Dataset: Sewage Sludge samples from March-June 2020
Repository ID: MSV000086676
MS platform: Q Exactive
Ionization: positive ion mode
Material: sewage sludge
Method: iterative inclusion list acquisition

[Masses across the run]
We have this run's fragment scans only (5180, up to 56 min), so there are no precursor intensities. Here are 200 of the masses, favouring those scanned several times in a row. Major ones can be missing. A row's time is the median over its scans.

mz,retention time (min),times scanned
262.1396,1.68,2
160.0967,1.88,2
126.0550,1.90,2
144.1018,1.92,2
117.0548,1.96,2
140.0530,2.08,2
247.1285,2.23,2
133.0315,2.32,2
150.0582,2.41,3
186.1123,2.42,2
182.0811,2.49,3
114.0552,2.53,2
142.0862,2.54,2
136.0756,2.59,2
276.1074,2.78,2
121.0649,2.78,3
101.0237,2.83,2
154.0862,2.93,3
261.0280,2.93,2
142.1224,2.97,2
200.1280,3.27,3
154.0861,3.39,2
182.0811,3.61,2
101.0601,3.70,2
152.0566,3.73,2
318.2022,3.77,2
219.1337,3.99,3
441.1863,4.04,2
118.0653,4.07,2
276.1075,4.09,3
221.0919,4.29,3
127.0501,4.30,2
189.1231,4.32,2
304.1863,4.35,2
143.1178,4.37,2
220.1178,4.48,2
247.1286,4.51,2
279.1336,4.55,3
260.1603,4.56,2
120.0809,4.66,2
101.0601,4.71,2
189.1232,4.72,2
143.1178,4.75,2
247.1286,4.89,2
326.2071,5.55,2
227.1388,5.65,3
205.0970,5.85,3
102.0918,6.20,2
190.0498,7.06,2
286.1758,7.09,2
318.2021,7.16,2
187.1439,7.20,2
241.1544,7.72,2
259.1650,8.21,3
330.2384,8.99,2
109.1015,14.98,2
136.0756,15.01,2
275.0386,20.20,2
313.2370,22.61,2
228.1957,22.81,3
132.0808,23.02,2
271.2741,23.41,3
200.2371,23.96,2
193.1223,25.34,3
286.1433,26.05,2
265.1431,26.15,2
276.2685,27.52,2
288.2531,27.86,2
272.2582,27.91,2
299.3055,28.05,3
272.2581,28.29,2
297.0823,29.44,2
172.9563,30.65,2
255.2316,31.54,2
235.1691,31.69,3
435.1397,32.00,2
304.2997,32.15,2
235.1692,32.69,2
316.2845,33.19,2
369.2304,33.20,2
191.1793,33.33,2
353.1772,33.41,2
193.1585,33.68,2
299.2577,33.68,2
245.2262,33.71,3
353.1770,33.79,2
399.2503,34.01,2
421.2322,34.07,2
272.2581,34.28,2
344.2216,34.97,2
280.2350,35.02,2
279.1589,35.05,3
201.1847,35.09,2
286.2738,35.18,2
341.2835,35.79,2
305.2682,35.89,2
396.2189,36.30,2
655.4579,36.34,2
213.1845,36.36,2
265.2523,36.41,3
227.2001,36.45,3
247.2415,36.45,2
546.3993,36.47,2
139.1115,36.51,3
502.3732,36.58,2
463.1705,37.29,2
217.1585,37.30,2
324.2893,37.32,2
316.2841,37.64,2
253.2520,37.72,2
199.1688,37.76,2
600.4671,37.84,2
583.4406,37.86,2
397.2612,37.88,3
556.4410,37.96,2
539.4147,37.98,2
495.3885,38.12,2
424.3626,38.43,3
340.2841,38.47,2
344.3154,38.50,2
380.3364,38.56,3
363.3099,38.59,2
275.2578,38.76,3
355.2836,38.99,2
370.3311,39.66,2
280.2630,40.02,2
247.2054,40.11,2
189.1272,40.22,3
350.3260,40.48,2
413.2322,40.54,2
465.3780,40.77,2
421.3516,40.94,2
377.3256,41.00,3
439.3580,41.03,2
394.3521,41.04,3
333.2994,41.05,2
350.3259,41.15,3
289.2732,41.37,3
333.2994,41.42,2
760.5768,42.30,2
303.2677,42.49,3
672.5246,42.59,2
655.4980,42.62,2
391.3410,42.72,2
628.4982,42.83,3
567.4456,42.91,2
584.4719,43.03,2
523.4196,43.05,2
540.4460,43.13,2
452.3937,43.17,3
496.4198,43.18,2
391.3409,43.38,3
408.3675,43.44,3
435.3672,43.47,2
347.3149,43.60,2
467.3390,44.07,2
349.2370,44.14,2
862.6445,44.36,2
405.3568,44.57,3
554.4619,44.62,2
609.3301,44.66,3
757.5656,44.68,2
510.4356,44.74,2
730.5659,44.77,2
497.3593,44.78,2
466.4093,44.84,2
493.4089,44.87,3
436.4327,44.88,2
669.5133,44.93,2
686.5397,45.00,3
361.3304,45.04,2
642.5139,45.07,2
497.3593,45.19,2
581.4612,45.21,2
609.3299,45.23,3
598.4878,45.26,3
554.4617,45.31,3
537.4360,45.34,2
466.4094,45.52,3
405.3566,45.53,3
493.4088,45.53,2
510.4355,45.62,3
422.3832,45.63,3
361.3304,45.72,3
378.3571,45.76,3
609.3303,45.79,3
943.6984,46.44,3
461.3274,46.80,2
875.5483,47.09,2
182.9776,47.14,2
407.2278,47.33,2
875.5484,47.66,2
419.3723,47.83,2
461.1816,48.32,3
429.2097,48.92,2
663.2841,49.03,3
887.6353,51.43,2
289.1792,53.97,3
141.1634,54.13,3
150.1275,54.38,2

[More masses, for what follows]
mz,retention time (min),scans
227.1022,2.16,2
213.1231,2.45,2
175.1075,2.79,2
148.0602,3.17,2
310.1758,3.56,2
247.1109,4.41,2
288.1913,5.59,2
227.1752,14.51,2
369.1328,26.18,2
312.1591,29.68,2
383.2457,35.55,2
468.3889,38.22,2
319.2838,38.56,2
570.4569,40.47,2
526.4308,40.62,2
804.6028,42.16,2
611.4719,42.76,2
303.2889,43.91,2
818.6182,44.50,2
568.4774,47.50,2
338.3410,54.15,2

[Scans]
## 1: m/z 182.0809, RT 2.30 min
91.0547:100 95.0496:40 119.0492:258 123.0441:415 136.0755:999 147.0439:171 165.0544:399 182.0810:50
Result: Level 2: Tyrosine | C9H11NO3 | [M+H]+ | NC(Cc1ccc(O)cc1)C(=O)O Isomers are not excluded. Compound class: Organic acids and derivatives / Carboxylic acids and derivatives.
Fragment ions:
- m/z 182.0810 C9H12NO3+ (precursor)
- m/z 165.0544 C9H9O3+ loss of NH3
- m/z 147.0439 C9H7O2+ loss of H2O + NH3
- m/z 136.0755 C8H10NO+ loss of CH2O2
- m/z 123.0441 C7H7O2+ loss of C2H5NO
- m/z 119.0492 C8H7O+ loss of CH5NO2
- m/z 95.0496 C6H7O+ loss of C3H5NO2
- m/z 91.0547 C7H7+ loss of C2H5NO3

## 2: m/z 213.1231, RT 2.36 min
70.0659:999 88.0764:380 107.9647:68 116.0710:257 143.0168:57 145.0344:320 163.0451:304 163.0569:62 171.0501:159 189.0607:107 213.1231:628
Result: Tentatively Pro-Pro, O=C(O)C1CCCN1C(=O)C1CCCN1 or a related isomer (C10H16N2O3, [M+H]+). Class: Carboxylic acids and derivatives. A better scan would help confirm this.
Fragment ions:
- m/z 213.1231 C10H17N2O3+ (precursor)
- m/z 116.0710 C5H10NO2+ loss of C5H7NO
- m/z 88.0764 C4H10NO+
- m/z 70.0659 C4H8N+

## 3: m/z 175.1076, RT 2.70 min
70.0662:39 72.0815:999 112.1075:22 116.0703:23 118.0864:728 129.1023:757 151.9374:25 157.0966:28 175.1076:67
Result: Level 2: Gly-Val | C7H14N2O3 | [M+H]+ | CC(C)C(N=C(O)CN)C(=O)O Ambiguous: CC(CC(N)=O)NC(C)C(=O)O fits too. Class: Carboxylic acids and derivatives.
Fragment ions:
- m/z 175.1076 C7H15N2O3+ (precursor)
- m/z 129.1023 C6H13N2O+ loss of CH2O2
- m/z 118.0864 C5H12NO2+ loss of C2H3NO
- m/z 116.0703 C5H10NO2+ loss of C2H5NO
- m/z 72.0815 C4H10N+
- m/z 70.0662 C4H8N+

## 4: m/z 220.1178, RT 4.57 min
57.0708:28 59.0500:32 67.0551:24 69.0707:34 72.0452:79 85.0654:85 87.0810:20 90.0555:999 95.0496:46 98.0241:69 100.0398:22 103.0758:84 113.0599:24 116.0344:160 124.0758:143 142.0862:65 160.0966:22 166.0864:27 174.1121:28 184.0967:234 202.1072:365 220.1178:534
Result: [M+H]+ of pantothenic acid (C9H17NO5); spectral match. CC(C)(CO)C(O)C(=O)NCCC(=O)O. Compound class: Organic oxygen compounds > Organooxygen compounds.
Fragment ions:
- m/z 220.1178 C9H18NO5+ (precursor)
- m/z 202.1072 C9H16NO4+ loss of H2O
- m/z 184.0967 C9H14NO3+ loss of 2 H2O
- m/z 174.1121 C8H16NO3+ loss of CH2O2
- m/z 166.0864 C9H12NO2+ loss of 3 H2O
- m/z 160.0966 C7H14NO3+ loss of C2H4O2
- m/z 142.0862 C7H12NO2+ loss of C2H6O3
- m/z 124.0758 C7H10NO+
- m/z 116.0344 C4H6NO3+
- m/z 113.0599 C6H9O2+
- m/z 103.0758 C5H11O2+
- m/z 100.0398 C4H6NO2+
- m/z 98.0241 C4H4NO2+
- m/z 95.0496 C6H7O+
- m/z 90.0555 C3H8NO2+
- m/z 87.0810 C5H11O+
- m/z 85.0654 C5H9O+
- m/z 72.0452 C3H6NO+
- m/z 69.0707 C5H9+
- m/z 67.0551 C5H7+
- m/z 59.0500 C3H7O+
- m/z 57.0708 C4H9+

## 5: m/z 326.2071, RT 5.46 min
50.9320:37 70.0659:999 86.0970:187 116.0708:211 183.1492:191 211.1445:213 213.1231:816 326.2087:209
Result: Tentatively Ile-Pro-Pro, CCC(C)C(N)C(=O)N1CCCC1C(=O)N1CCCC1C(=O)O or a related isomer (C16H27N3O4, [M+H]+). Class: Polypeptides.
Fragment ions:
- m/z 326.2087 C16H28N3O4+ (precursor)
- m/z 213.1231 C10H17N2O3+
- m/z 211.1445 C11H19N2O2+
- m/z 183.1492 C10H19N2O+
- m/z 116.0708 C5H10NO2+
- m/z 86.0970 C5H12N+
- m/z 70.0659 C4H8N+

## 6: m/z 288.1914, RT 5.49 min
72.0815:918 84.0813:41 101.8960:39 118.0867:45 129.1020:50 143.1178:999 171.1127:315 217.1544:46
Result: [M+H]+ of C13H25N3O4; probably Ala-Val-Val, CC(N)C(=O)NC(C(=O)NC(C(=O)O)C(C)C)C(C)C or a near isomer. Class: Polypeptides.
Fragment ions:
- m/z 217.1544 C10H21N2O3+ loss of C3H5NO
- m/z 171.1127 C8H15N2O2+
- m/z 143.1178 C7H15N2O+
- m/z 129.1020 C6H13N2O+
- m/z 118.0867 C5H12NO2+
- m/z 84.0813 C5H10N+
- m/z 72.0815 C4H10N+

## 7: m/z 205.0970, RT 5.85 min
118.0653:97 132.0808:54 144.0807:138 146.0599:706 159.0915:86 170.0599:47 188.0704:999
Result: [M+H]+ of C11H12N2O2, probably Tryptophan, NC(Cc1c[nH]c2ccccc12)C(=O)O. Class: Indoles and derivatives.
Ranked candidates for C11H12N2O2 [M+H]+:
- Tryptophan, NC(Cc1c[nH]c2ccccc12)C(=O)O 84%
- none of these 16%
Fragment ions:
- m/z 188.0704 C11H10NO2+ loss of NH3
- m/z 170.0599 C11H8NO+ loss of H2O + NH3
- m/z 159.0915 C10H11N2+ tryptophan immonium
- m/z 146.0599 C9H8NO+ loss of C2H5NO
- m/z 144.0807 C10H10N+ loss of CH3NO2
- m/z 132.0808 C9H10N+ loss of C2H3NO2
- m/z 118.0653 C8H8N+ loss of C3H5NO2

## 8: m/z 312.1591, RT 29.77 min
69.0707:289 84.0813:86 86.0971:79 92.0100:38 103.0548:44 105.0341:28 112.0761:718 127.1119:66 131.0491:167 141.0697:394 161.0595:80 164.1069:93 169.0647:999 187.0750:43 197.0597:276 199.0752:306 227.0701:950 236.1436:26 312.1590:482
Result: [M+H]+ of C19H21NO3, probably Piperettine, O=C(C=CC=CC=Cc1ccc2c(c1)OCO2)N1CCCCC1. Class: Benzodioxoles.
Ranked candidates for C19H21NO3 [M+H]+:
- Piperettine, O=C(C=CC=CC=Cc1ccc2c(c1)OCO2)N1CCCCC1 71%
- none of these 29%
Fragment ions:
- m/z 312.1590 C19H22NO3+ (precursor)
- m/z 227.0701 C14H11O3+ loss of C5H11N
- m/z 199.0752 C13H11O2+
- m/z 197.0597 C13H9O2+
- m/z 187.0750 C12H11O2+
- m/z 169.0647 C12H9O+
- m/z 164.1069 C10H14NO+
- m/z 161.0595 C10H9O2+
- m/z 141.0697 C11H9+
- m/z 131.0491 C9H7O+
- m/z 127.1119 C8H15O+
- m/z 112.0761 C6H10NO+
- m/z 103.0548 C8H7+
- m/z 86.0971 C5H12N+
- m/z 84.0813 C5H10N+ tetrahydropyridinium (piperidine type)
- m/z 69.0707 C5H9+

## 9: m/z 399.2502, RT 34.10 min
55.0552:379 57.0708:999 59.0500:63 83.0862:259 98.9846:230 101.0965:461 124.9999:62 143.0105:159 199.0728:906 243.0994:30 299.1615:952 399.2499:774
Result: Best structure, with high confidence: Tri(butoxyethyl)phosphate, CCCCOCCOP(=O)(OCCOCCCC)OCCOCCCC (C18H39O7P, [M+H]+). Class: Organic phosphoric acids and derivatives.
Ranked candidates for C18H39O7P [M+H]+:
- Tri(butoxyethyl)phosphate, CCCCOCCOP(=O)(OCCOCCCC)OCCOCCCC 97%
- none of these 3%
Fragment ions:
- m/z 399.2499 C18H40O7P+ (precursor)
- m/z 199.0728 C6H16O5P+
- m/z 143.0105 C2H8O5P+
- m/z 124.9999 C2H6O4P+
- m/z 101.0965 C6H13O+
- m/z 98.9846 H4O4P+
- m/z 83.0862 C6H11+
- m/z 59.0500 C3H7O+
- m/z 57.0708 C4H9+
- m/z 55.0552 C4H7+

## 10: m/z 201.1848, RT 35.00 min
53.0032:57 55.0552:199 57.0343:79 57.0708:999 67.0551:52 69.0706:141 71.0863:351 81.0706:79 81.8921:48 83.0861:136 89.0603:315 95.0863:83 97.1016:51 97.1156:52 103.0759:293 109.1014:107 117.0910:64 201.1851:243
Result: Tentatively Dodecanoic acid, CCCCCCCCCCCC(=O)O or a related isomer (C12H24O2, [M+H]+). Class: Fatty Acyls.
Fragment ions:
- m/z 201.1851 C12H25O2+ (precursor)
- m/z 117.0910 C6H13O2+ loss of C6H12
- m/z 109.1014 C8H13+
- m/z 103.0759 C5H11O2+ loss of C7H14
- m/z 97.1016 C7H13+
- m/z 95.0863 C7H11+
- m/z 83.0861 C6H11+
- m/z 81.0706 C6H9+
- m/z 71.0863 C5H11+
- m/z 69.0706 C5H9+
- m/z 67.0551 C5H7+
- m/z 57.0708 C4H9+
- m/z 57.0343 C3H5O+
- m/z 55.0552 C4H7+

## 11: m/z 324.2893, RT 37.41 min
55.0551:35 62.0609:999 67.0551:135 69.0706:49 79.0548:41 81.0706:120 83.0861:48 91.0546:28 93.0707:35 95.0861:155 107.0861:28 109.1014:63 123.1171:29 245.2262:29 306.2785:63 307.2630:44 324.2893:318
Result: [M+H]+ of NAE 18:2, C20H37NO2.
Fragment ions:
- m/z 324.2893 C20H38NO2+ (precursor)
- m/z 109.1014 C8H13+
- m/z 95.0861 C7H11+
- m/z 83.0861 C6H11+
- m/z 81.0706 C6H9+
- m/z 79.0548 C6H7+
- m/z 69.0706 C5H9+
- m/z 67.0551 C5H7+
- m/z 62.0609 C2H8NO+

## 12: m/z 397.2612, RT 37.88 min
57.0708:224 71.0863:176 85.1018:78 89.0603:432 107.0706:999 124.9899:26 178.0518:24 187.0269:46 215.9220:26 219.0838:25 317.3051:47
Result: Tentatively 2-(2-pentadecoxyethoxy)ethyl hydrogen sulfate, CCCCCCCCCCCCCCCOCCOCCOS(=O)(=O)O or a related isomer (C19H40O6S, [M+H]+). Class: Organic sulfuric acids and derivatives.
Fragment ions:
- m/z 317.3051 C19H41O3+ loss of SO3
- m/z 187.0269 C4H11O6S+
- m/z 107.0706 C4H11O3+
- m/z 89.0603 C4H9O2+
- m/z 85.1018 C6H13+
- m/z 71.0863 C5H11+
- m/z 57.0708 C4H9+

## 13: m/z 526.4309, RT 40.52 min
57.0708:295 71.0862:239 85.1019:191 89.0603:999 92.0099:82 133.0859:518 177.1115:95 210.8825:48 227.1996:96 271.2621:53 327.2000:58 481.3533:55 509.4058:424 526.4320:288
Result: Tentatively CCCCCCCCCCCCCOCCOCCOCCOCCOCCOCCOCCO or a related isomer (C27H56O8, [M+NH4]+). Class: Organooxygen compounds.
Fragment ions:
- m/z 526.4320 C27H60NO8+ (precursor)
- m/z 509.4058 C27H57O8+ loss of NH3
- m/z 85.1019 C6H13+
- m/z 71.0862 C5H11+
- m/z 57.0708 C4H9+

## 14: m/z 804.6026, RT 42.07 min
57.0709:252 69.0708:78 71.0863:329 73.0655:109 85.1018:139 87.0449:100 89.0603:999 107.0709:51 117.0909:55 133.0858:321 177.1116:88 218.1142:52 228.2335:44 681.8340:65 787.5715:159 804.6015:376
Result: Tentatively CCCCCCCCCCCCCCOCCOCCOCCOCCOCCOCCOCCOCCOCCOCCOCCOCCOCCO or a related isomer (C40H82O14, [M+NH4]+). Class: Organooxygen compounds.
Fragment ions:
- m/z 804.6015 C40H86NO14+ (precursor)
- m/z 228.2335 C14H30NO+
- m/z 133.0858 C6H13O3+
- m/z 117.0909 C6H13O2+
- m/z 107.0709 C4H11O3+
- m/z 89.0603 C4H9O2+
- m/z 87.0449 C4H7O2+
- m/z 85.1018 C6H13+
- m/z 73.0655 C4H9O+
- m/z 71.0863 C5H11+
- m/z 69.0708 C5H9+
- m/z 57.0709 C4H9+

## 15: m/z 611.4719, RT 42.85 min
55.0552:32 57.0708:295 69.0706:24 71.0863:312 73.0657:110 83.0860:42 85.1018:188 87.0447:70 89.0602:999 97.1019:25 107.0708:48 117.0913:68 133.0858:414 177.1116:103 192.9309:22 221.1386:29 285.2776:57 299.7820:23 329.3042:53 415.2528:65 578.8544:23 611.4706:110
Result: Tentatively CCCCCCCCCCCCCCOCCOCCOCCOCCOCCOCCOCCOCCOCCO or a related isomer (C32H66O10, [M+H]+). Class: Organooxygen compounds.
Fragment ions:
- m/z 611.4706 C32H67O10+ (precursor)
- m/z 133.0858 C6H13O3+
- m/z 117.0913 C6H13O2+
- m/z 107.0708 C4H11O3+
- m/z 89.0602 C4H9O2+
- m/z 87.0447 C4H7O2+
- m/z 85.1018 C6H13+
- m/z 83.0860 C6H11+
- m/z 73.0657 C4H9O+
- m/z 71.0863 C5H11+
- m/z 57.0708 C4H9+

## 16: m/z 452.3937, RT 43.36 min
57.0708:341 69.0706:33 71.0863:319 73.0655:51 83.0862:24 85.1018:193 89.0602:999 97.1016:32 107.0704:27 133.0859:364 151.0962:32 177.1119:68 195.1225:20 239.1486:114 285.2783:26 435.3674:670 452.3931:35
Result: Tentatively CCCCCCCCCCCCCCOCCOCCOCCOCCOCCO or a related isomer (C24H50O6, [M+NH4]+). Class: Organooxygen compounds.
Fragment ions:
- m/z 452.3931 C24H54NO6+ (precursor)
- m/z 85.1018 C6H13+
- m/z 73.0655 C4H9O+
- m/z 71.0863 C5H11+
- m/z 57.0708 C4H9+

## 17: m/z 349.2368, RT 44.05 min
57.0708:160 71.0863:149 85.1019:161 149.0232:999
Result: Tentatively 2-O-(8-methylnonyl) 1-O-propyl benzene-1,2-dicarboxylate, CCCOC(=O)c1ccccc1C(=O)OCCCCCCCC(C)C or a related isomer (C21H32O4, [M+H]+). Class: Benzene and substituted derivatives.
Fragment ions:
- m/z 149.0232 C8H5O3+
- m/z 85.1019 C6H13+
- m/z 71.0863 C5H11+
- m/z 57.0708 C4H9+

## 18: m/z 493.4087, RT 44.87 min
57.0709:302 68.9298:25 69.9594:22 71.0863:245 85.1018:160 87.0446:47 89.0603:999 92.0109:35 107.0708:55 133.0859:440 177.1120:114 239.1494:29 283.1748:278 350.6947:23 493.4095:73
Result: Tentatively CCCCCCCCCCCCCCCOCCOCCOCCOCCOCCOCCO or a related isomer (C27H56O7, [M+H]+). Class: Organooxygen compounds.
Fragment ions:
- m/z 493.4095 C27H57O7+ (precursor)
- m/z 107.0708 C4H11O3+
- m/z 87.0446 C4H7O2+
- m/z 85.1018 C6H13+
- m/z 71.0863 C5H11+
- m/z 57.0709 C4H9+

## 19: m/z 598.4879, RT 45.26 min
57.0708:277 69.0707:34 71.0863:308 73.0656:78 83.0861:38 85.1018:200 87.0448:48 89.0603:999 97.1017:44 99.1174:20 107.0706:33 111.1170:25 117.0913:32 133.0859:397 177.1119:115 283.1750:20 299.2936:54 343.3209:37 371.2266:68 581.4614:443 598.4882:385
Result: Tentatively CCCCCCCCCCCCCCCOCCOCCOCCOCCOCCOCCOCCOCCO or a related isomer (C31H64O9, [M+NH4]+). Class: Organooxygen compounds.
Fragment ions:
- m/z 598.4882 C31H68NO9+ (precursor)
- m/z 97.1017 C7H13+
- m/z 87.0448 C4H7O2+
- m/z 85.1018 C6H13+
- m/z 73.0656 C4H9O+
- m/z 71.0863 C5H11+
- m/z 57.0708 C4H9+

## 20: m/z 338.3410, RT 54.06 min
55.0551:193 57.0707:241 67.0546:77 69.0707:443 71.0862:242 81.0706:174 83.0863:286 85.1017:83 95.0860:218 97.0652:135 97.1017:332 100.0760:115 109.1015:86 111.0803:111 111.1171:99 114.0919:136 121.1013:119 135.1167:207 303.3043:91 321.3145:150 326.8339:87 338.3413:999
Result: Tentatively the lipid FA 22:1 amide (C22H43NO, [M+H]+).
Fragment ions:
- m/z 338.3413 C22H44NO+ (precursor)
- m/z 135.1167 C10H15+
- m/z 121.1013 C9H13+
- m/z 114.0919 C6H12NO+
- m/z 111.1171 C8H15+
- m/z 111.0803 C7H11O+
- m/z 109.1015 C8H13+
- m/z 100.0760 C5H10NO+
- m/z 97.1017 C7H13+
- m/z 97.0652 C6H9O+
- m/z 95.0860 C7H11+
- m/z 85.1017 C6H13+
- m/z 83.0863 C6H11+
- m/z 81.0706 C6H9+
- m/z 71.0862 C5H11+
- m/z 69.0707 C5H9+
- m/z 67.0546 C5H7+
- m/z 57.0707 C4H9+
- m/z 55.0551 C4H7+

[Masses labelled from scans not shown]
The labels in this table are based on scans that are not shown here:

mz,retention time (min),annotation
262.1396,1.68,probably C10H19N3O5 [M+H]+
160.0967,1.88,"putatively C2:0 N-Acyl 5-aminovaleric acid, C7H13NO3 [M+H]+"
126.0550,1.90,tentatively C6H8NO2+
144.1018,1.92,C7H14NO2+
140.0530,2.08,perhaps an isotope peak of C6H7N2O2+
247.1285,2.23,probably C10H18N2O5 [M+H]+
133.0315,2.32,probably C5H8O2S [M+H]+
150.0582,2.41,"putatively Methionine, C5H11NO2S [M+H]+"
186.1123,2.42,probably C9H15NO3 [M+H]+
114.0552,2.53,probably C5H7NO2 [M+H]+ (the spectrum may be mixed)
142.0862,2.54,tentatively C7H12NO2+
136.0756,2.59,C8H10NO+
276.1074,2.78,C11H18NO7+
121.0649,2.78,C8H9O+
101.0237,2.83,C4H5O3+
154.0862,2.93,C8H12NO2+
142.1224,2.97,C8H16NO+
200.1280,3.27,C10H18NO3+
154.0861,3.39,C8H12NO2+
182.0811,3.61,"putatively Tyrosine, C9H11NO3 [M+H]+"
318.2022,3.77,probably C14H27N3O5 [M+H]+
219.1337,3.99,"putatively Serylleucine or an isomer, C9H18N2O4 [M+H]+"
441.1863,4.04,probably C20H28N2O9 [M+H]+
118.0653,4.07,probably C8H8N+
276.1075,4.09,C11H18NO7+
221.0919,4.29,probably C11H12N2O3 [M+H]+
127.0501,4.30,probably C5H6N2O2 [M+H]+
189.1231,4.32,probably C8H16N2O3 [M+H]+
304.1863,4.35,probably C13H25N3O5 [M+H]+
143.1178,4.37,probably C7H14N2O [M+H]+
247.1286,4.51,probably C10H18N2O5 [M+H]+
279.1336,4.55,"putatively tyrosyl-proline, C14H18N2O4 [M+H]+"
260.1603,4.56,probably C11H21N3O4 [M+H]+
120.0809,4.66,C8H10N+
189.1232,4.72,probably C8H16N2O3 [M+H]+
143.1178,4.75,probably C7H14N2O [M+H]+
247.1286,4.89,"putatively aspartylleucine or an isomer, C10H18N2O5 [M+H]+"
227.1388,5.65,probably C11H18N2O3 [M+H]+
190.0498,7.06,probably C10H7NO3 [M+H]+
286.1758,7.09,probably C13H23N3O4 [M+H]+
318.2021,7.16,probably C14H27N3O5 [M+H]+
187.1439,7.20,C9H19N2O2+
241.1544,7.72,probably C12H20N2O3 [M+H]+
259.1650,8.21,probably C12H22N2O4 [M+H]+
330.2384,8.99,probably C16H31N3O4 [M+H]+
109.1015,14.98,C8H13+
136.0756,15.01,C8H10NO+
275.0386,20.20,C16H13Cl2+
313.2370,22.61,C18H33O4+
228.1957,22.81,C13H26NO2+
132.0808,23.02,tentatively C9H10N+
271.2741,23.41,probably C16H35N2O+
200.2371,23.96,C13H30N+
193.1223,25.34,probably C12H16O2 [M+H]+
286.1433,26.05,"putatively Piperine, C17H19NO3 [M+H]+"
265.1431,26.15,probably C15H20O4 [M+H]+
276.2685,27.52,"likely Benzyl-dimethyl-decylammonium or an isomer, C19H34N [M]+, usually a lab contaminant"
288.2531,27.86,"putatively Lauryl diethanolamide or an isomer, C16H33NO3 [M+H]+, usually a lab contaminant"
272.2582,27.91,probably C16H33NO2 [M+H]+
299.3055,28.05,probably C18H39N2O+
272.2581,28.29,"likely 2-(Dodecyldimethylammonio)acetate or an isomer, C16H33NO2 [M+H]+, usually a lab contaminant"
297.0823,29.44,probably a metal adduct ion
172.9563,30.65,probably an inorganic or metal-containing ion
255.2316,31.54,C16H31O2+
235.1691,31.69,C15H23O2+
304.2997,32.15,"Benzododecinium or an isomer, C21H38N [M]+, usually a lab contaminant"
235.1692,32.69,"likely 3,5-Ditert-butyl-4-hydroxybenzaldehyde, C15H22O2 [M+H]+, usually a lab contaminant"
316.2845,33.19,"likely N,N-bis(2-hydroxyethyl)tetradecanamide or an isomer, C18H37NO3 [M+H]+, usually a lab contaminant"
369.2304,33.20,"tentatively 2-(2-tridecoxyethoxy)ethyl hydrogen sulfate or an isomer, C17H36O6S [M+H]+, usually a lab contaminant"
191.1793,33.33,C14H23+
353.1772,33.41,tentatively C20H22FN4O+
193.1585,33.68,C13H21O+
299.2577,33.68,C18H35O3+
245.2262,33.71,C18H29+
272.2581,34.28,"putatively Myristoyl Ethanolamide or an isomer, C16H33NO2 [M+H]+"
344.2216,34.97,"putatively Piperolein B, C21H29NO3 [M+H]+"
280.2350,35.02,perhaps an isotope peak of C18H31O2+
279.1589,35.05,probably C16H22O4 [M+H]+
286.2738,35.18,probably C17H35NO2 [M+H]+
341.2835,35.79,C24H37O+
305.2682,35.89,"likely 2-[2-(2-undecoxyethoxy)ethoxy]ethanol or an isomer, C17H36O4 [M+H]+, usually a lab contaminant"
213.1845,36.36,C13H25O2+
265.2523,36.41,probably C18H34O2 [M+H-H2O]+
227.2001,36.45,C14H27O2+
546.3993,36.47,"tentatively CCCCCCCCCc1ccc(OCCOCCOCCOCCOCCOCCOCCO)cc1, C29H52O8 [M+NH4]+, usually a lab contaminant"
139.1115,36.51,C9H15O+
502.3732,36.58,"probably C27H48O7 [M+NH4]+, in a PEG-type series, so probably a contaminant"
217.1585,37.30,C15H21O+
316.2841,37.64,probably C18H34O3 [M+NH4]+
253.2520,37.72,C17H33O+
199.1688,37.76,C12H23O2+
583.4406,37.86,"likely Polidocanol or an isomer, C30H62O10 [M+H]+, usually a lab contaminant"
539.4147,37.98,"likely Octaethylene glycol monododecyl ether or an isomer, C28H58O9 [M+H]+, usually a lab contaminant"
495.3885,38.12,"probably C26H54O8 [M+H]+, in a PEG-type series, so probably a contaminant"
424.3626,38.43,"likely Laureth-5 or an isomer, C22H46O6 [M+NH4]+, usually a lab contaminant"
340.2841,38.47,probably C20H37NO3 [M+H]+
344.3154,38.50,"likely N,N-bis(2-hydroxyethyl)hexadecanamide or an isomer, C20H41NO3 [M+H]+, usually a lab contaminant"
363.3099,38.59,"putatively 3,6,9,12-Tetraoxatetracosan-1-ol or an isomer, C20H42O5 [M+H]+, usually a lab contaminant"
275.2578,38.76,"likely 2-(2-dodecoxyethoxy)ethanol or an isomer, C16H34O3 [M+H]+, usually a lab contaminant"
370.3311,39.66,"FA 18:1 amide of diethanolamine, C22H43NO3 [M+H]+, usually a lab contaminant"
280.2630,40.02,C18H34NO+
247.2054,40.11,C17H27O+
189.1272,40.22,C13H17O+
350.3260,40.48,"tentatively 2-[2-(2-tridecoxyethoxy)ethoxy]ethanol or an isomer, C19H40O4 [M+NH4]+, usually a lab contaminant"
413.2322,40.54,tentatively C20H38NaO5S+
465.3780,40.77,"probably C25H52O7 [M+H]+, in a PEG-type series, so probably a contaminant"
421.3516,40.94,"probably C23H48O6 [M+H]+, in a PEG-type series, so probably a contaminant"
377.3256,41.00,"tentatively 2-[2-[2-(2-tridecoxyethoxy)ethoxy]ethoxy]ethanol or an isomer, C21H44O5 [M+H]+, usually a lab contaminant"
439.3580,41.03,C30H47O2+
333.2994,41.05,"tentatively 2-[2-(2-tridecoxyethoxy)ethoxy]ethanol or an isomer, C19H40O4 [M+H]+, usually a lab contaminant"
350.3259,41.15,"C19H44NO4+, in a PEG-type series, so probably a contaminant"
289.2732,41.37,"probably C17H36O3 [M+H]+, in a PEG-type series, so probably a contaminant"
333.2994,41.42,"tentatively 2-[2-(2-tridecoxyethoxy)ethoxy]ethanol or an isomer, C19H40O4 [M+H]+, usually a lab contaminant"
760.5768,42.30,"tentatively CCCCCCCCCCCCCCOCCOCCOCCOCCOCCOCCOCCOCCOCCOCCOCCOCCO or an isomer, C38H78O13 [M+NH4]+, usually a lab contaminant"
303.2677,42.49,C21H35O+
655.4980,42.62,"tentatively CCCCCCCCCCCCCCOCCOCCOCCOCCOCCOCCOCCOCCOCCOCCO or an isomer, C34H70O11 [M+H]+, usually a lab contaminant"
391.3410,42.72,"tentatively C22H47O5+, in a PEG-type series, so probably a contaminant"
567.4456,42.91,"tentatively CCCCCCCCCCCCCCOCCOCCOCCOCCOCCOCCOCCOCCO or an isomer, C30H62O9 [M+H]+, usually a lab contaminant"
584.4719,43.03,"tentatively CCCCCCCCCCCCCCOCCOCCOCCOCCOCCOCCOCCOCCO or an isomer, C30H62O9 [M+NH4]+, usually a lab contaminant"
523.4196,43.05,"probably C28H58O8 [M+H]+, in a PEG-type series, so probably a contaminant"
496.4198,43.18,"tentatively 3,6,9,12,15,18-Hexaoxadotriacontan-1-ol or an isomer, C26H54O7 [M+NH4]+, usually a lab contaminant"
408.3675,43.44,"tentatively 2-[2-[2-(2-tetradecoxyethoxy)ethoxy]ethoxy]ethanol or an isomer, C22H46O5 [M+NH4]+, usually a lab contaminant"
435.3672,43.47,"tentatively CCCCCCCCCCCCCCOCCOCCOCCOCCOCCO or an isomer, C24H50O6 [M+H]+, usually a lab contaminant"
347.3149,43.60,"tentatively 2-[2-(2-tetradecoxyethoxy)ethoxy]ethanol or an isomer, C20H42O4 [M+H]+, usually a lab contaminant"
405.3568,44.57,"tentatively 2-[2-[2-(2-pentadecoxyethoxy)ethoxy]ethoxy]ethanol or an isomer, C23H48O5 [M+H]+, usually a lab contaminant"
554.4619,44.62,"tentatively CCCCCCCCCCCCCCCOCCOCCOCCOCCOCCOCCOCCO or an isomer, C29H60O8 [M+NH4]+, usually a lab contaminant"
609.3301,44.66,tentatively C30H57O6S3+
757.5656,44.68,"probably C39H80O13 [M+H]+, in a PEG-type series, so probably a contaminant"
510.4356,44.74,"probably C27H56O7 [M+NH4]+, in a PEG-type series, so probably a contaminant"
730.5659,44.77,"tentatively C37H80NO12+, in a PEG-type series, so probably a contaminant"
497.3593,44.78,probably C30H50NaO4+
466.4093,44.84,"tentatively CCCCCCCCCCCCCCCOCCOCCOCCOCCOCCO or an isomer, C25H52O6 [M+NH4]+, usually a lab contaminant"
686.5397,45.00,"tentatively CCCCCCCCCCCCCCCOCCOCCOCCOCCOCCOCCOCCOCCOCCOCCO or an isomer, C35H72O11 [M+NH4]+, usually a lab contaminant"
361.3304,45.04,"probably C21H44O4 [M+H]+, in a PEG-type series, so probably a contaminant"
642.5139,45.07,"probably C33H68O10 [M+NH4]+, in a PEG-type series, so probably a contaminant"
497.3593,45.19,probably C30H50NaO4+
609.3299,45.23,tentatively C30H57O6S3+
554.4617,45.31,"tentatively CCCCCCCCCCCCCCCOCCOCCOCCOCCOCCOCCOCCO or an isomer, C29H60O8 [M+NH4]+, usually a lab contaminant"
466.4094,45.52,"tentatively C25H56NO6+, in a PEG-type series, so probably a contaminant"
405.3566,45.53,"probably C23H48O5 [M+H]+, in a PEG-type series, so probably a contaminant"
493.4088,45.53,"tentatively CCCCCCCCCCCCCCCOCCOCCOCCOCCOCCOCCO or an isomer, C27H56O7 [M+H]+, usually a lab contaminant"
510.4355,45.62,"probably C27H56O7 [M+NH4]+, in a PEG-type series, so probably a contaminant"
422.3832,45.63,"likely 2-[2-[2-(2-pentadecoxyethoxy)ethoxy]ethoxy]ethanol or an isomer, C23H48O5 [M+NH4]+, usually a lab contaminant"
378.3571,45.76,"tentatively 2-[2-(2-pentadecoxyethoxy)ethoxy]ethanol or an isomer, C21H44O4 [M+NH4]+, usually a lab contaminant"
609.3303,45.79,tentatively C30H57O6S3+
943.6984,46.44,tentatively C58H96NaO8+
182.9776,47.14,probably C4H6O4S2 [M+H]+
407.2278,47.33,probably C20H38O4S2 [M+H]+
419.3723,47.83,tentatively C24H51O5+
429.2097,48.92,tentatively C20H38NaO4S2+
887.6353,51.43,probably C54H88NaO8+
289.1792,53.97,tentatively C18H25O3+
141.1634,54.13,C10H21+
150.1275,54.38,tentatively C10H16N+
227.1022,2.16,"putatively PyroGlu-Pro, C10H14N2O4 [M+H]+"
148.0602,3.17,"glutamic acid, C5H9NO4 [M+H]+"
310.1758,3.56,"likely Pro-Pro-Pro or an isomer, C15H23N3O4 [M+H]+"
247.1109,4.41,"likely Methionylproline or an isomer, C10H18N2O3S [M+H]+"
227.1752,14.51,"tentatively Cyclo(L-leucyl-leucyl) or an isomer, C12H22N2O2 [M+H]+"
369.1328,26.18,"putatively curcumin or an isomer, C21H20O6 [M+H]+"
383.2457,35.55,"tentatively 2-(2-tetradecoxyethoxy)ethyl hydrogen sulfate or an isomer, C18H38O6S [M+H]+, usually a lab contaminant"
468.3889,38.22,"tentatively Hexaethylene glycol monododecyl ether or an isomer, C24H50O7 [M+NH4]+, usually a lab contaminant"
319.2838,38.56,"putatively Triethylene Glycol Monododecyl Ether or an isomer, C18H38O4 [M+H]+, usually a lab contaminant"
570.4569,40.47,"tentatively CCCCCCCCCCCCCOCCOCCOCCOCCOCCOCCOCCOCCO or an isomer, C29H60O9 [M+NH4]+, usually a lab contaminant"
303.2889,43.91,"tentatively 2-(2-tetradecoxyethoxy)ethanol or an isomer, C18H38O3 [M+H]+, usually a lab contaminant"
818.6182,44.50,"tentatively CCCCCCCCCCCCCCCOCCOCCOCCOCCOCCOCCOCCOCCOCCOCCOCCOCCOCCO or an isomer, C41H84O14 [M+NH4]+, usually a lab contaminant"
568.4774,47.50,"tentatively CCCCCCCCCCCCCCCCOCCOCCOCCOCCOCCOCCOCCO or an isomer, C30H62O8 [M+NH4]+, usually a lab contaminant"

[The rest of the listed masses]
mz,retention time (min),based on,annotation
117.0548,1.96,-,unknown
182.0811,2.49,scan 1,"putatively Tyrosine, C9H11NO3 [M+H]+"
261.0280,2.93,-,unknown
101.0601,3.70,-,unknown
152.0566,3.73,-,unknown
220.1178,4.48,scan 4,"putatively pantothenic acid, C9H17NO5 [M+H]+"
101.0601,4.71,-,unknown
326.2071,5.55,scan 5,"tentatively Ile-Pro-Pro or an isomer, C16H27N3O4 [M+H]+"
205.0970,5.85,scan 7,"likely Tryptophan, C11H12N2O2 [M+H]+"
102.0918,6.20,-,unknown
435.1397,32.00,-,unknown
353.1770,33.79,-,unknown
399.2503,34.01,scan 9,"Tri(butoxyethyl)phosphate, C18H39O7P [M+H]+, usually a lab contaminant"
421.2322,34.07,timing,"probably [M+Na]+ of the molecule that gives 399.2503 (Tri(butoxyethyl)phosphate), usually a lab contaminant"
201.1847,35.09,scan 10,"tentatively Dodecanoic acid or an isomer, C12H24O2 [M+H]+"
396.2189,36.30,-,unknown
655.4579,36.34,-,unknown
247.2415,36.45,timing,probably [M+H-2H2O]+ of the molecule that gives 265.2523 (C18H34O2)
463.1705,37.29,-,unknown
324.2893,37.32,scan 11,"NAE 18:2, C20H37NO2 [M+H]+"
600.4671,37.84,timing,"probably [M+NH4]+ of the molecule that gives 583.4406 (likely Polidocanol or an isomer), usually a lab contaminant"
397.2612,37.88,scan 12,"tentatively 2-(2-pentadecoxyethoxy)ethyl hydrogen sulfate or an isomer, C19H40O6S [M+H]+, usually a lab contaminant"
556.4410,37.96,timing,"probably [M+NH4]+ of the molecule that gives 539.4147 (likely Octaethylene glycol monododecyl ether or an isomer), usually a lab contaminant"
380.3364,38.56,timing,"probably [M+NH4]+ of the molecule that gives 363.3099 (putatively 3,6,9,12-Tetraoxatetracosan-1-ol or an isomer), usually a lab contaminant"
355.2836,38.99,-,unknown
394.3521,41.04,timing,"probably [M+NH4]+ of the molecule that gives 377.3256 (C21H44O5), usually a lab contaminant"
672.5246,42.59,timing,"probably [M+NH4]+ of the molecule that gives 655.4980 (C34H70O11), usually a lab contaminant"
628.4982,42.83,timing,"probably [M+NH4]+ of the molecule that gives 611.4719 (tentatively CCCCCCCCCCCCCCOCCOCCOCCOCCOCCOCCOCCOCCOCCO or an isomer), usually a lab contaminant"
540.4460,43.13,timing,"probably [M+NH4]+ of the molecule that gives 523.4196 (C28H58O8), in a PEG-type series, so probably a contaminant"
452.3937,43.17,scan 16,"tentatively CCCCCCCCCCCCCCOCCOCCOCCOCCOCCO or an isomer, C24H50O6 [M+NH4]+, usually a lab contaminant"
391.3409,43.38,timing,"probably [M+H]+ of the molecule that gives 408.3675 (C22H46O5), usually a lab contaminant"
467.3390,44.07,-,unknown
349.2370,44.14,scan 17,"tentatively 2-O-(8-methylnonyl) 1-O-propyl benzene-1,2-dicarboxylate or an isomer, C21H32O4 [M+H]+, usually a lab contaminant"
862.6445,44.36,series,"probably a PEG-type polymer or detergent, in a series with steps of C2H4O"
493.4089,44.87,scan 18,"tentatively CCCCCCCCCCCCCCCOCCOCCOCCOCCOCCOCCO or an isomer, C27H56O7 [M+H]+, usually a lab contaminant"
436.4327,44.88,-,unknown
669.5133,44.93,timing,"probably [M+H]+ of the molecule that gives 686.5397 (C35H72O11), usually a lab contaminant"
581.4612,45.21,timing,"probably [M+H]+ of the molecule that gives 598.4878 (tentatively CCCCCCCCCCCCCCCOCCOCCOCCOCCOCCOCCOCCOCCO or an isomer), usually a lab contaminant"
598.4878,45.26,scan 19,"tentatively CCCCCCCCCCCCCCCOCCOCCOCCOCCOCCOCCOCCOCCO or an isomer, C31H64O9 [M+NH4]+, usually a lab contaminant"
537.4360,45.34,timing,"probably [M+H]+ of the molecule that gives 554.4617 (tentatively CCCCCCCCCCCCCCCOCCOCCOCCOCCOCCOCCOCCO or an isomer), usually a lab contaminant"
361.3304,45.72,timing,"probably [M+H]+ of the molecule that gives 378.3571 (tentatively 2-[2-(2-pentadecoxyethoxy)ethoxy]ethanol or an isomer), usually a lab contaminant"
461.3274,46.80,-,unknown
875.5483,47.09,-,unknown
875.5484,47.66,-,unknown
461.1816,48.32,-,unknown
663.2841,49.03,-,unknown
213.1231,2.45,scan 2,"tentatively Pro-Pro or an isomer, C10H16N2O3 [M+H]+"
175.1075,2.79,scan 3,"putatively Gly-Val or an isomer, C7H14N2O3 [M+H]+"
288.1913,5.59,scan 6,"likely Ala-Val-Val or an isomer, C13H25N3O4 [M+H]+"
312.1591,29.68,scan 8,"likely Piperettine, C19H21NO3 [M+H]+"
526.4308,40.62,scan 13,"tentatively CCCCCCCCCCCCCOCCOCCOCCOCCOCCOCCOCCO or an isomer, C27H56O8 [M+NH4]+, usually a lab contaminant"
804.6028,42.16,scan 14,"tentatively CCCCCCCCCCCCCCOCCOCCOCCOCCOCCOCCOCCOCCOCCOCCOCCOCCOCCO or an isomer, C40H82O14 [M+NH4]+, usually a lab contaminant"
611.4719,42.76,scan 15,"tentatively CCCCCCCCCCCCCCOCCOCCOCCOCCOCCOCCOCCOCCOCCO or an isomer, C32H66O10 [M+H]+, usually a lab contaminant"
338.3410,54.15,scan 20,"tentatively FA 22:1 amide, C22H43NO [M+H]+, usually a lab contaminant"

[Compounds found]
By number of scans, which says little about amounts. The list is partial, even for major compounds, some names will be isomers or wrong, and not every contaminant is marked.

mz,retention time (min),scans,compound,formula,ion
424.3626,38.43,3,"likely Laureth-5 or an isomer, usually a lab contaminant",C22H46O6,[M+NH4]+
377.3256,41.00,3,"tentatively 2-[2-[2-(2-tridecoxyethoxy)ethoxy]ethoxy]ethanol or an isomer, usually a lab contaminant",C21H44O5,[M+H]+
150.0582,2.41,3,putatively Methionine,C5H11NO2S,[M+H]+
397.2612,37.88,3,"tentatively 2-(2-pentadecoxyethoxy)ethyl hydrogen sulfate or an isomer, usually a lab contaminant",C19H40O6S,[M+H]+
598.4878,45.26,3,"tentatively CCCCCCCCCCCCCCCOCCOCCOCCOCCOCCOCCOCCOCCO or an isomer, usually a lab contaminant",C31H64O9,[M+NH4]+
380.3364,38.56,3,"putatively 3,6,9,12-Tetraoxatetracosan-1-ol or an isomer, usually a lab contaminant",C20H42O5,probably [M+NH4]+
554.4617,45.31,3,"tentatively CCCCCCCCCCCCCCCOCCOCCOCCOCCOCCOCCOCCO or an isomer, usually a lab contaminant",C29H60O8,[M+NH4]+
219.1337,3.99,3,putatively Serylleucine or an isomer,C9H18N2O4,[M+H]+
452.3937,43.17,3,"tentatively CCCCCCCCCCCCCCOCCOCCOCCOCCOCCO or an isomer, usually a lab contaminant",C24H50O6,[M+NH4]+
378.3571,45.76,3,"tentatively 2-[2-(2-pentadecoxyethoxy)ethoxy]ethanol or an isomer, usually a lab contaminant",C21H44O4,[M+NH4]+
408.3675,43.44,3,"tentatively 2-[2-[2-(2-tetradecoxyethoxy)ethoxy]ethoxy]ethanol or an isomer, usually a lab contaminant",C22H46O5,[M+NH4]+
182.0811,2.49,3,putatively Tyrosine,C9H11NO3,[M+H]+
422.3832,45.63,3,"likely 2-[2-[2-(2-pentadecoxyethoxy)ethoxy]ethoxy]ethanol or an isomer, usually a lab contaminant",C23H48O5,[M+NH4]+
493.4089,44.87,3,"tentatively CCCCCCCCCCCCCCCOCCOCCOCCOCCOCCOCCO or an isomer, usually a lab contaminant",C27H56O7,[M+H]+
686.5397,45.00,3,"tentatively CCCCCCCCCCCCCCCOCCOCCOCCOCCOCCOCCOCCOCCOCCOCCO or an isomer, usually a lab contaminant",C35H72O11,[M+NH4]+
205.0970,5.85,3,likely Tryptophan,C11H12N2O2,[M+H]+
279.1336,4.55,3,putatively tyrosyl-proline,C14H18N2O4,[M+H]+
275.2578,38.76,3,"likely 2-(2-dodecoxyethoxy)ethanol or an isomer, usually a lab contaminant",C16H34O3,[M+H]+
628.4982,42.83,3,"tentatively CCCCCCCCCCCCCCOCCOCCOCCOCCOCCOCCOCCOCCOCCO or an isomer, usually a lab contaminant",C32H66O10,probably [M+NH4]+
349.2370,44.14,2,"tentatively 2-O-(8-methylnonyl) 1-O-propyl benzene-1,2-dicarboxylate or an isomer, usually a lab contaminant",C21H32O4,[M+H]+
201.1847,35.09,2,tentatively Dodecanoic acid or an isomer,C12H24O2,[M+H]+
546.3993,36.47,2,"tentatively CCCCCCCCCc1ccc(OCCOCCOCCOCCOCCOCCOCCO)cc1, usually a lab contaminant",C29H52O8,[M+NH4]+
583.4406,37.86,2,"likely Polidocanol or an isomer, usually a lab contaminant",C30H62O10,[M+H]+
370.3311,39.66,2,"FA 18:1 amide of diethanolamine, usually a lab contaminant",C22H43NO3,[M+H]+
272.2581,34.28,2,putatively Myristoyl Ethanolamide or an isomer,C16H33NO2,[M+H]+
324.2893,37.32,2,NAE 18:2,C20H37NO2,[M+H]+
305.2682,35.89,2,"likely 2-[2-(2-undecoxyethoxy)ethoxy]ethanol or an isomer, usually a lab contaminant",C17H36O4,[M+H]+
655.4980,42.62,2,"tentatively CCCCCCCCCCCCCCOCCOCCOCCOCCOCCOCCOCCOCCOCCOCCO or an isomer, usually a lab contaminant",C34H70O11,[M+H]+
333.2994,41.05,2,"tentatively 2-[2-(2-tridecoxyethoxy)ethoxy]ethanol or an isomer, usually a lab contaminant",C19H40O4,[M+H]+
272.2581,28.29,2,"likely 2-(Dodecyldimethylammonio)acetate or an isomer, usually a lab contaminant",C16H33NO2,[M+H]+
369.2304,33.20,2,"tentatively 2-(2-tridecoxyethoxy)ethyl hydrogen sulfate or an isomer, usually a lab contaminant",C17H36O6S,[M+H]+
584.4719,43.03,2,"tentatively CCCCCCCCCCCCCCOCCOCCOCCOCCOCCOCCOCCOCCO or an isomer, usually a lab contaminant",C30H62O9,[M+NH4]+
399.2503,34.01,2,"Tri(butoxyethyl)phosphate, usually a lab contaminant",C18H39O7P,[M+H]+
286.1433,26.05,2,putatively Piperine,C17H19NO3,[M+H]+
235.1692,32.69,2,"likely 3,5-Ditert-butyl-4-hydroxybenzaldehyde, usually a lab contaminant",C15H22O2,[M+H]+
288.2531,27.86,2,"putatively Lauryl diethanolamide or an isomer, usually a lab contaminant",C16H33NO3,[M+H]+
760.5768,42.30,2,"tentatively CCCCCCCCCCCCCCOCCOCCOCCOCCOCCOCCOCCOCCOCCOCCOCCOCCO or an isomer, usually a lab contaminant",C38H78O13,[M+NH4]+
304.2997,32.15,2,"Benzododecinium or an isomer, usually a lab contaminant",C21H38N,[M]+
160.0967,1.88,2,putatively C2:0 N-Acyl 5-aminovaleric acid,C7H13NO3,[M+H]+
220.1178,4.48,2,putatively pantothenic acid,C9H17NO5,[M+H]+
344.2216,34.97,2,putatively Piperolein B,C21H29NO3,[M+H]+
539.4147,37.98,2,"likely Octaethylene glycol monododecyl ether or an isomer, usually a lab contaminant",C28H58O9,[M+H]+
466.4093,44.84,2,"tentatively CCCCCCCCCCCCCCCOCCOCCOCCOCCOCCO or an isomer, usually a lab contaminant",C25H52O6,[M+NH4]+
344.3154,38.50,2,"likely N,N-bis(2-hydroxyethyl)hexadecanamide or an isomer, usually a lab contaminant",C20H41NO3,[M+H]+
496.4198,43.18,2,"tentatively 3,6,9,12,15,18-Hexaoxadotriacontan-1-ol or an isomer, usually a lab contaminant",C26H54O7,[M+NH4]+
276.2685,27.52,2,"likely Benzyl-dimethyl-decylammonium or an isomer, usually a lab contaminant",C19H34N,[M]+
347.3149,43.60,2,"tentatively 2-[2-(2-tetradecoxyethoxy)ethoxy]ethanol or an isomer, usually a lab contaminant",C20H42O4,[M+H]+
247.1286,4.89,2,putatively aspartylleucine or an isomer,C10H18N2O5,[M+H]+
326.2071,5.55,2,tentatively Ile-Pro-Pro or an isomer,C16H27N3O4,[M+H]+
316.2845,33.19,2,"likely N,N-bis(2-hydroxyethyl)tetradecanamide or an isomer, usually a lab contaminant",C18H37NO3,[M+H]+
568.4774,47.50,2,"tentatively CCCCCCCCCCCCCCCCOCCOCCOCCOCCOCCOCCOCCO or an isomer, usually a lab contaminant",C30H62O8,[M+NH4]+
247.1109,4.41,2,likely Methionylproline or an isomer,C10H18N2O3S,[M+H]+
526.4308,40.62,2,"tentatively CCCCCCCCCCCCCOCCOCCOCCOCCOCCOCCOCCO or an isomer, usually a lab contaminant",C27H56O8,[M+NH4]+
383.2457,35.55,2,"tentatively 2-(2-tetradecoxyethoxy)ethyl hydrogen sulfate or an isomer, usually a lab contaminant",C18H38O6S,[M+H]+
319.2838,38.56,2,"putatively Triethylene Glycol Monododecyl Ether or an isomer, usually a lab contaminant",C18H38O4,[M+H]+
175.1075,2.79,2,putatively Gly-Val or an isomer,C7H14N2O3,[M+H]+
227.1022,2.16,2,putatively PyroGlu-Pro,C10H14N2O4,[M+H]+
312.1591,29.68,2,likely Piperettine,C19H21NO3,[M+H]+
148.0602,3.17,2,glutamic acid,C5H9NO4,[M+H]+
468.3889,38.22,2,"tentatively Hexaethylene glycol monododecyl ether or an isomer, usually a lab contaminant",C24H50O7,[M+NH4]+
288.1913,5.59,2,likely Ala-Val-Val or an isomer,C13H25N3O4,[M+H]+
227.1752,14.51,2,tentatively Cyclo(L-leucyl-leucyl) or an isomer,C12H22N2O2,[M+H]+
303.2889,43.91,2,"tentatively 2-(2-tetradecoxyethoxy)ethanol or an isomer, usually a lab contaminant",C18H38O3,[M+H]+
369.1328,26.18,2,putatively curcumin or an isomer,C21H20O6,[M+H]+
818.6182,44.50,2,"tentatively CCCCCCCCCCCCCCCOCCOCCOCCOCCOCCOCCOCCOCCOCCOCCOCCOCCOCCO or an isomer, usually a lab contaminant",C41H84O14,[M+NH4]+
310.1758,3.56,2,likely Pro-Pro-Pro or an isomer,C15H23N3O4,[M+H]+
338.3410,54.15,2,"tentatively FA 22:1 amide, usually a lab contaminant",C22H43NO,[M+H]+
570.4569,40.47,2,"tentatively CCCCCCCCCCCCCOCCOCCOCCOCCOCCOCCOCCOCCO or an isomer, usually a lab contaminant",C29H60O9,[M+NH4]+
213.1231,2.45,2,tentatively Pro-Pro or an isomer,C10H16N2O3,[M+H]+
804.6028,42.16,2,"tentatively CCCCCCCCCCCCCCOCCOCCOCCOCCOCCOCCOCCOCCOCCOCCOCCOCCOCCO or an isomer, usually a lab contaminant",C40H82O14,[M+NH4]+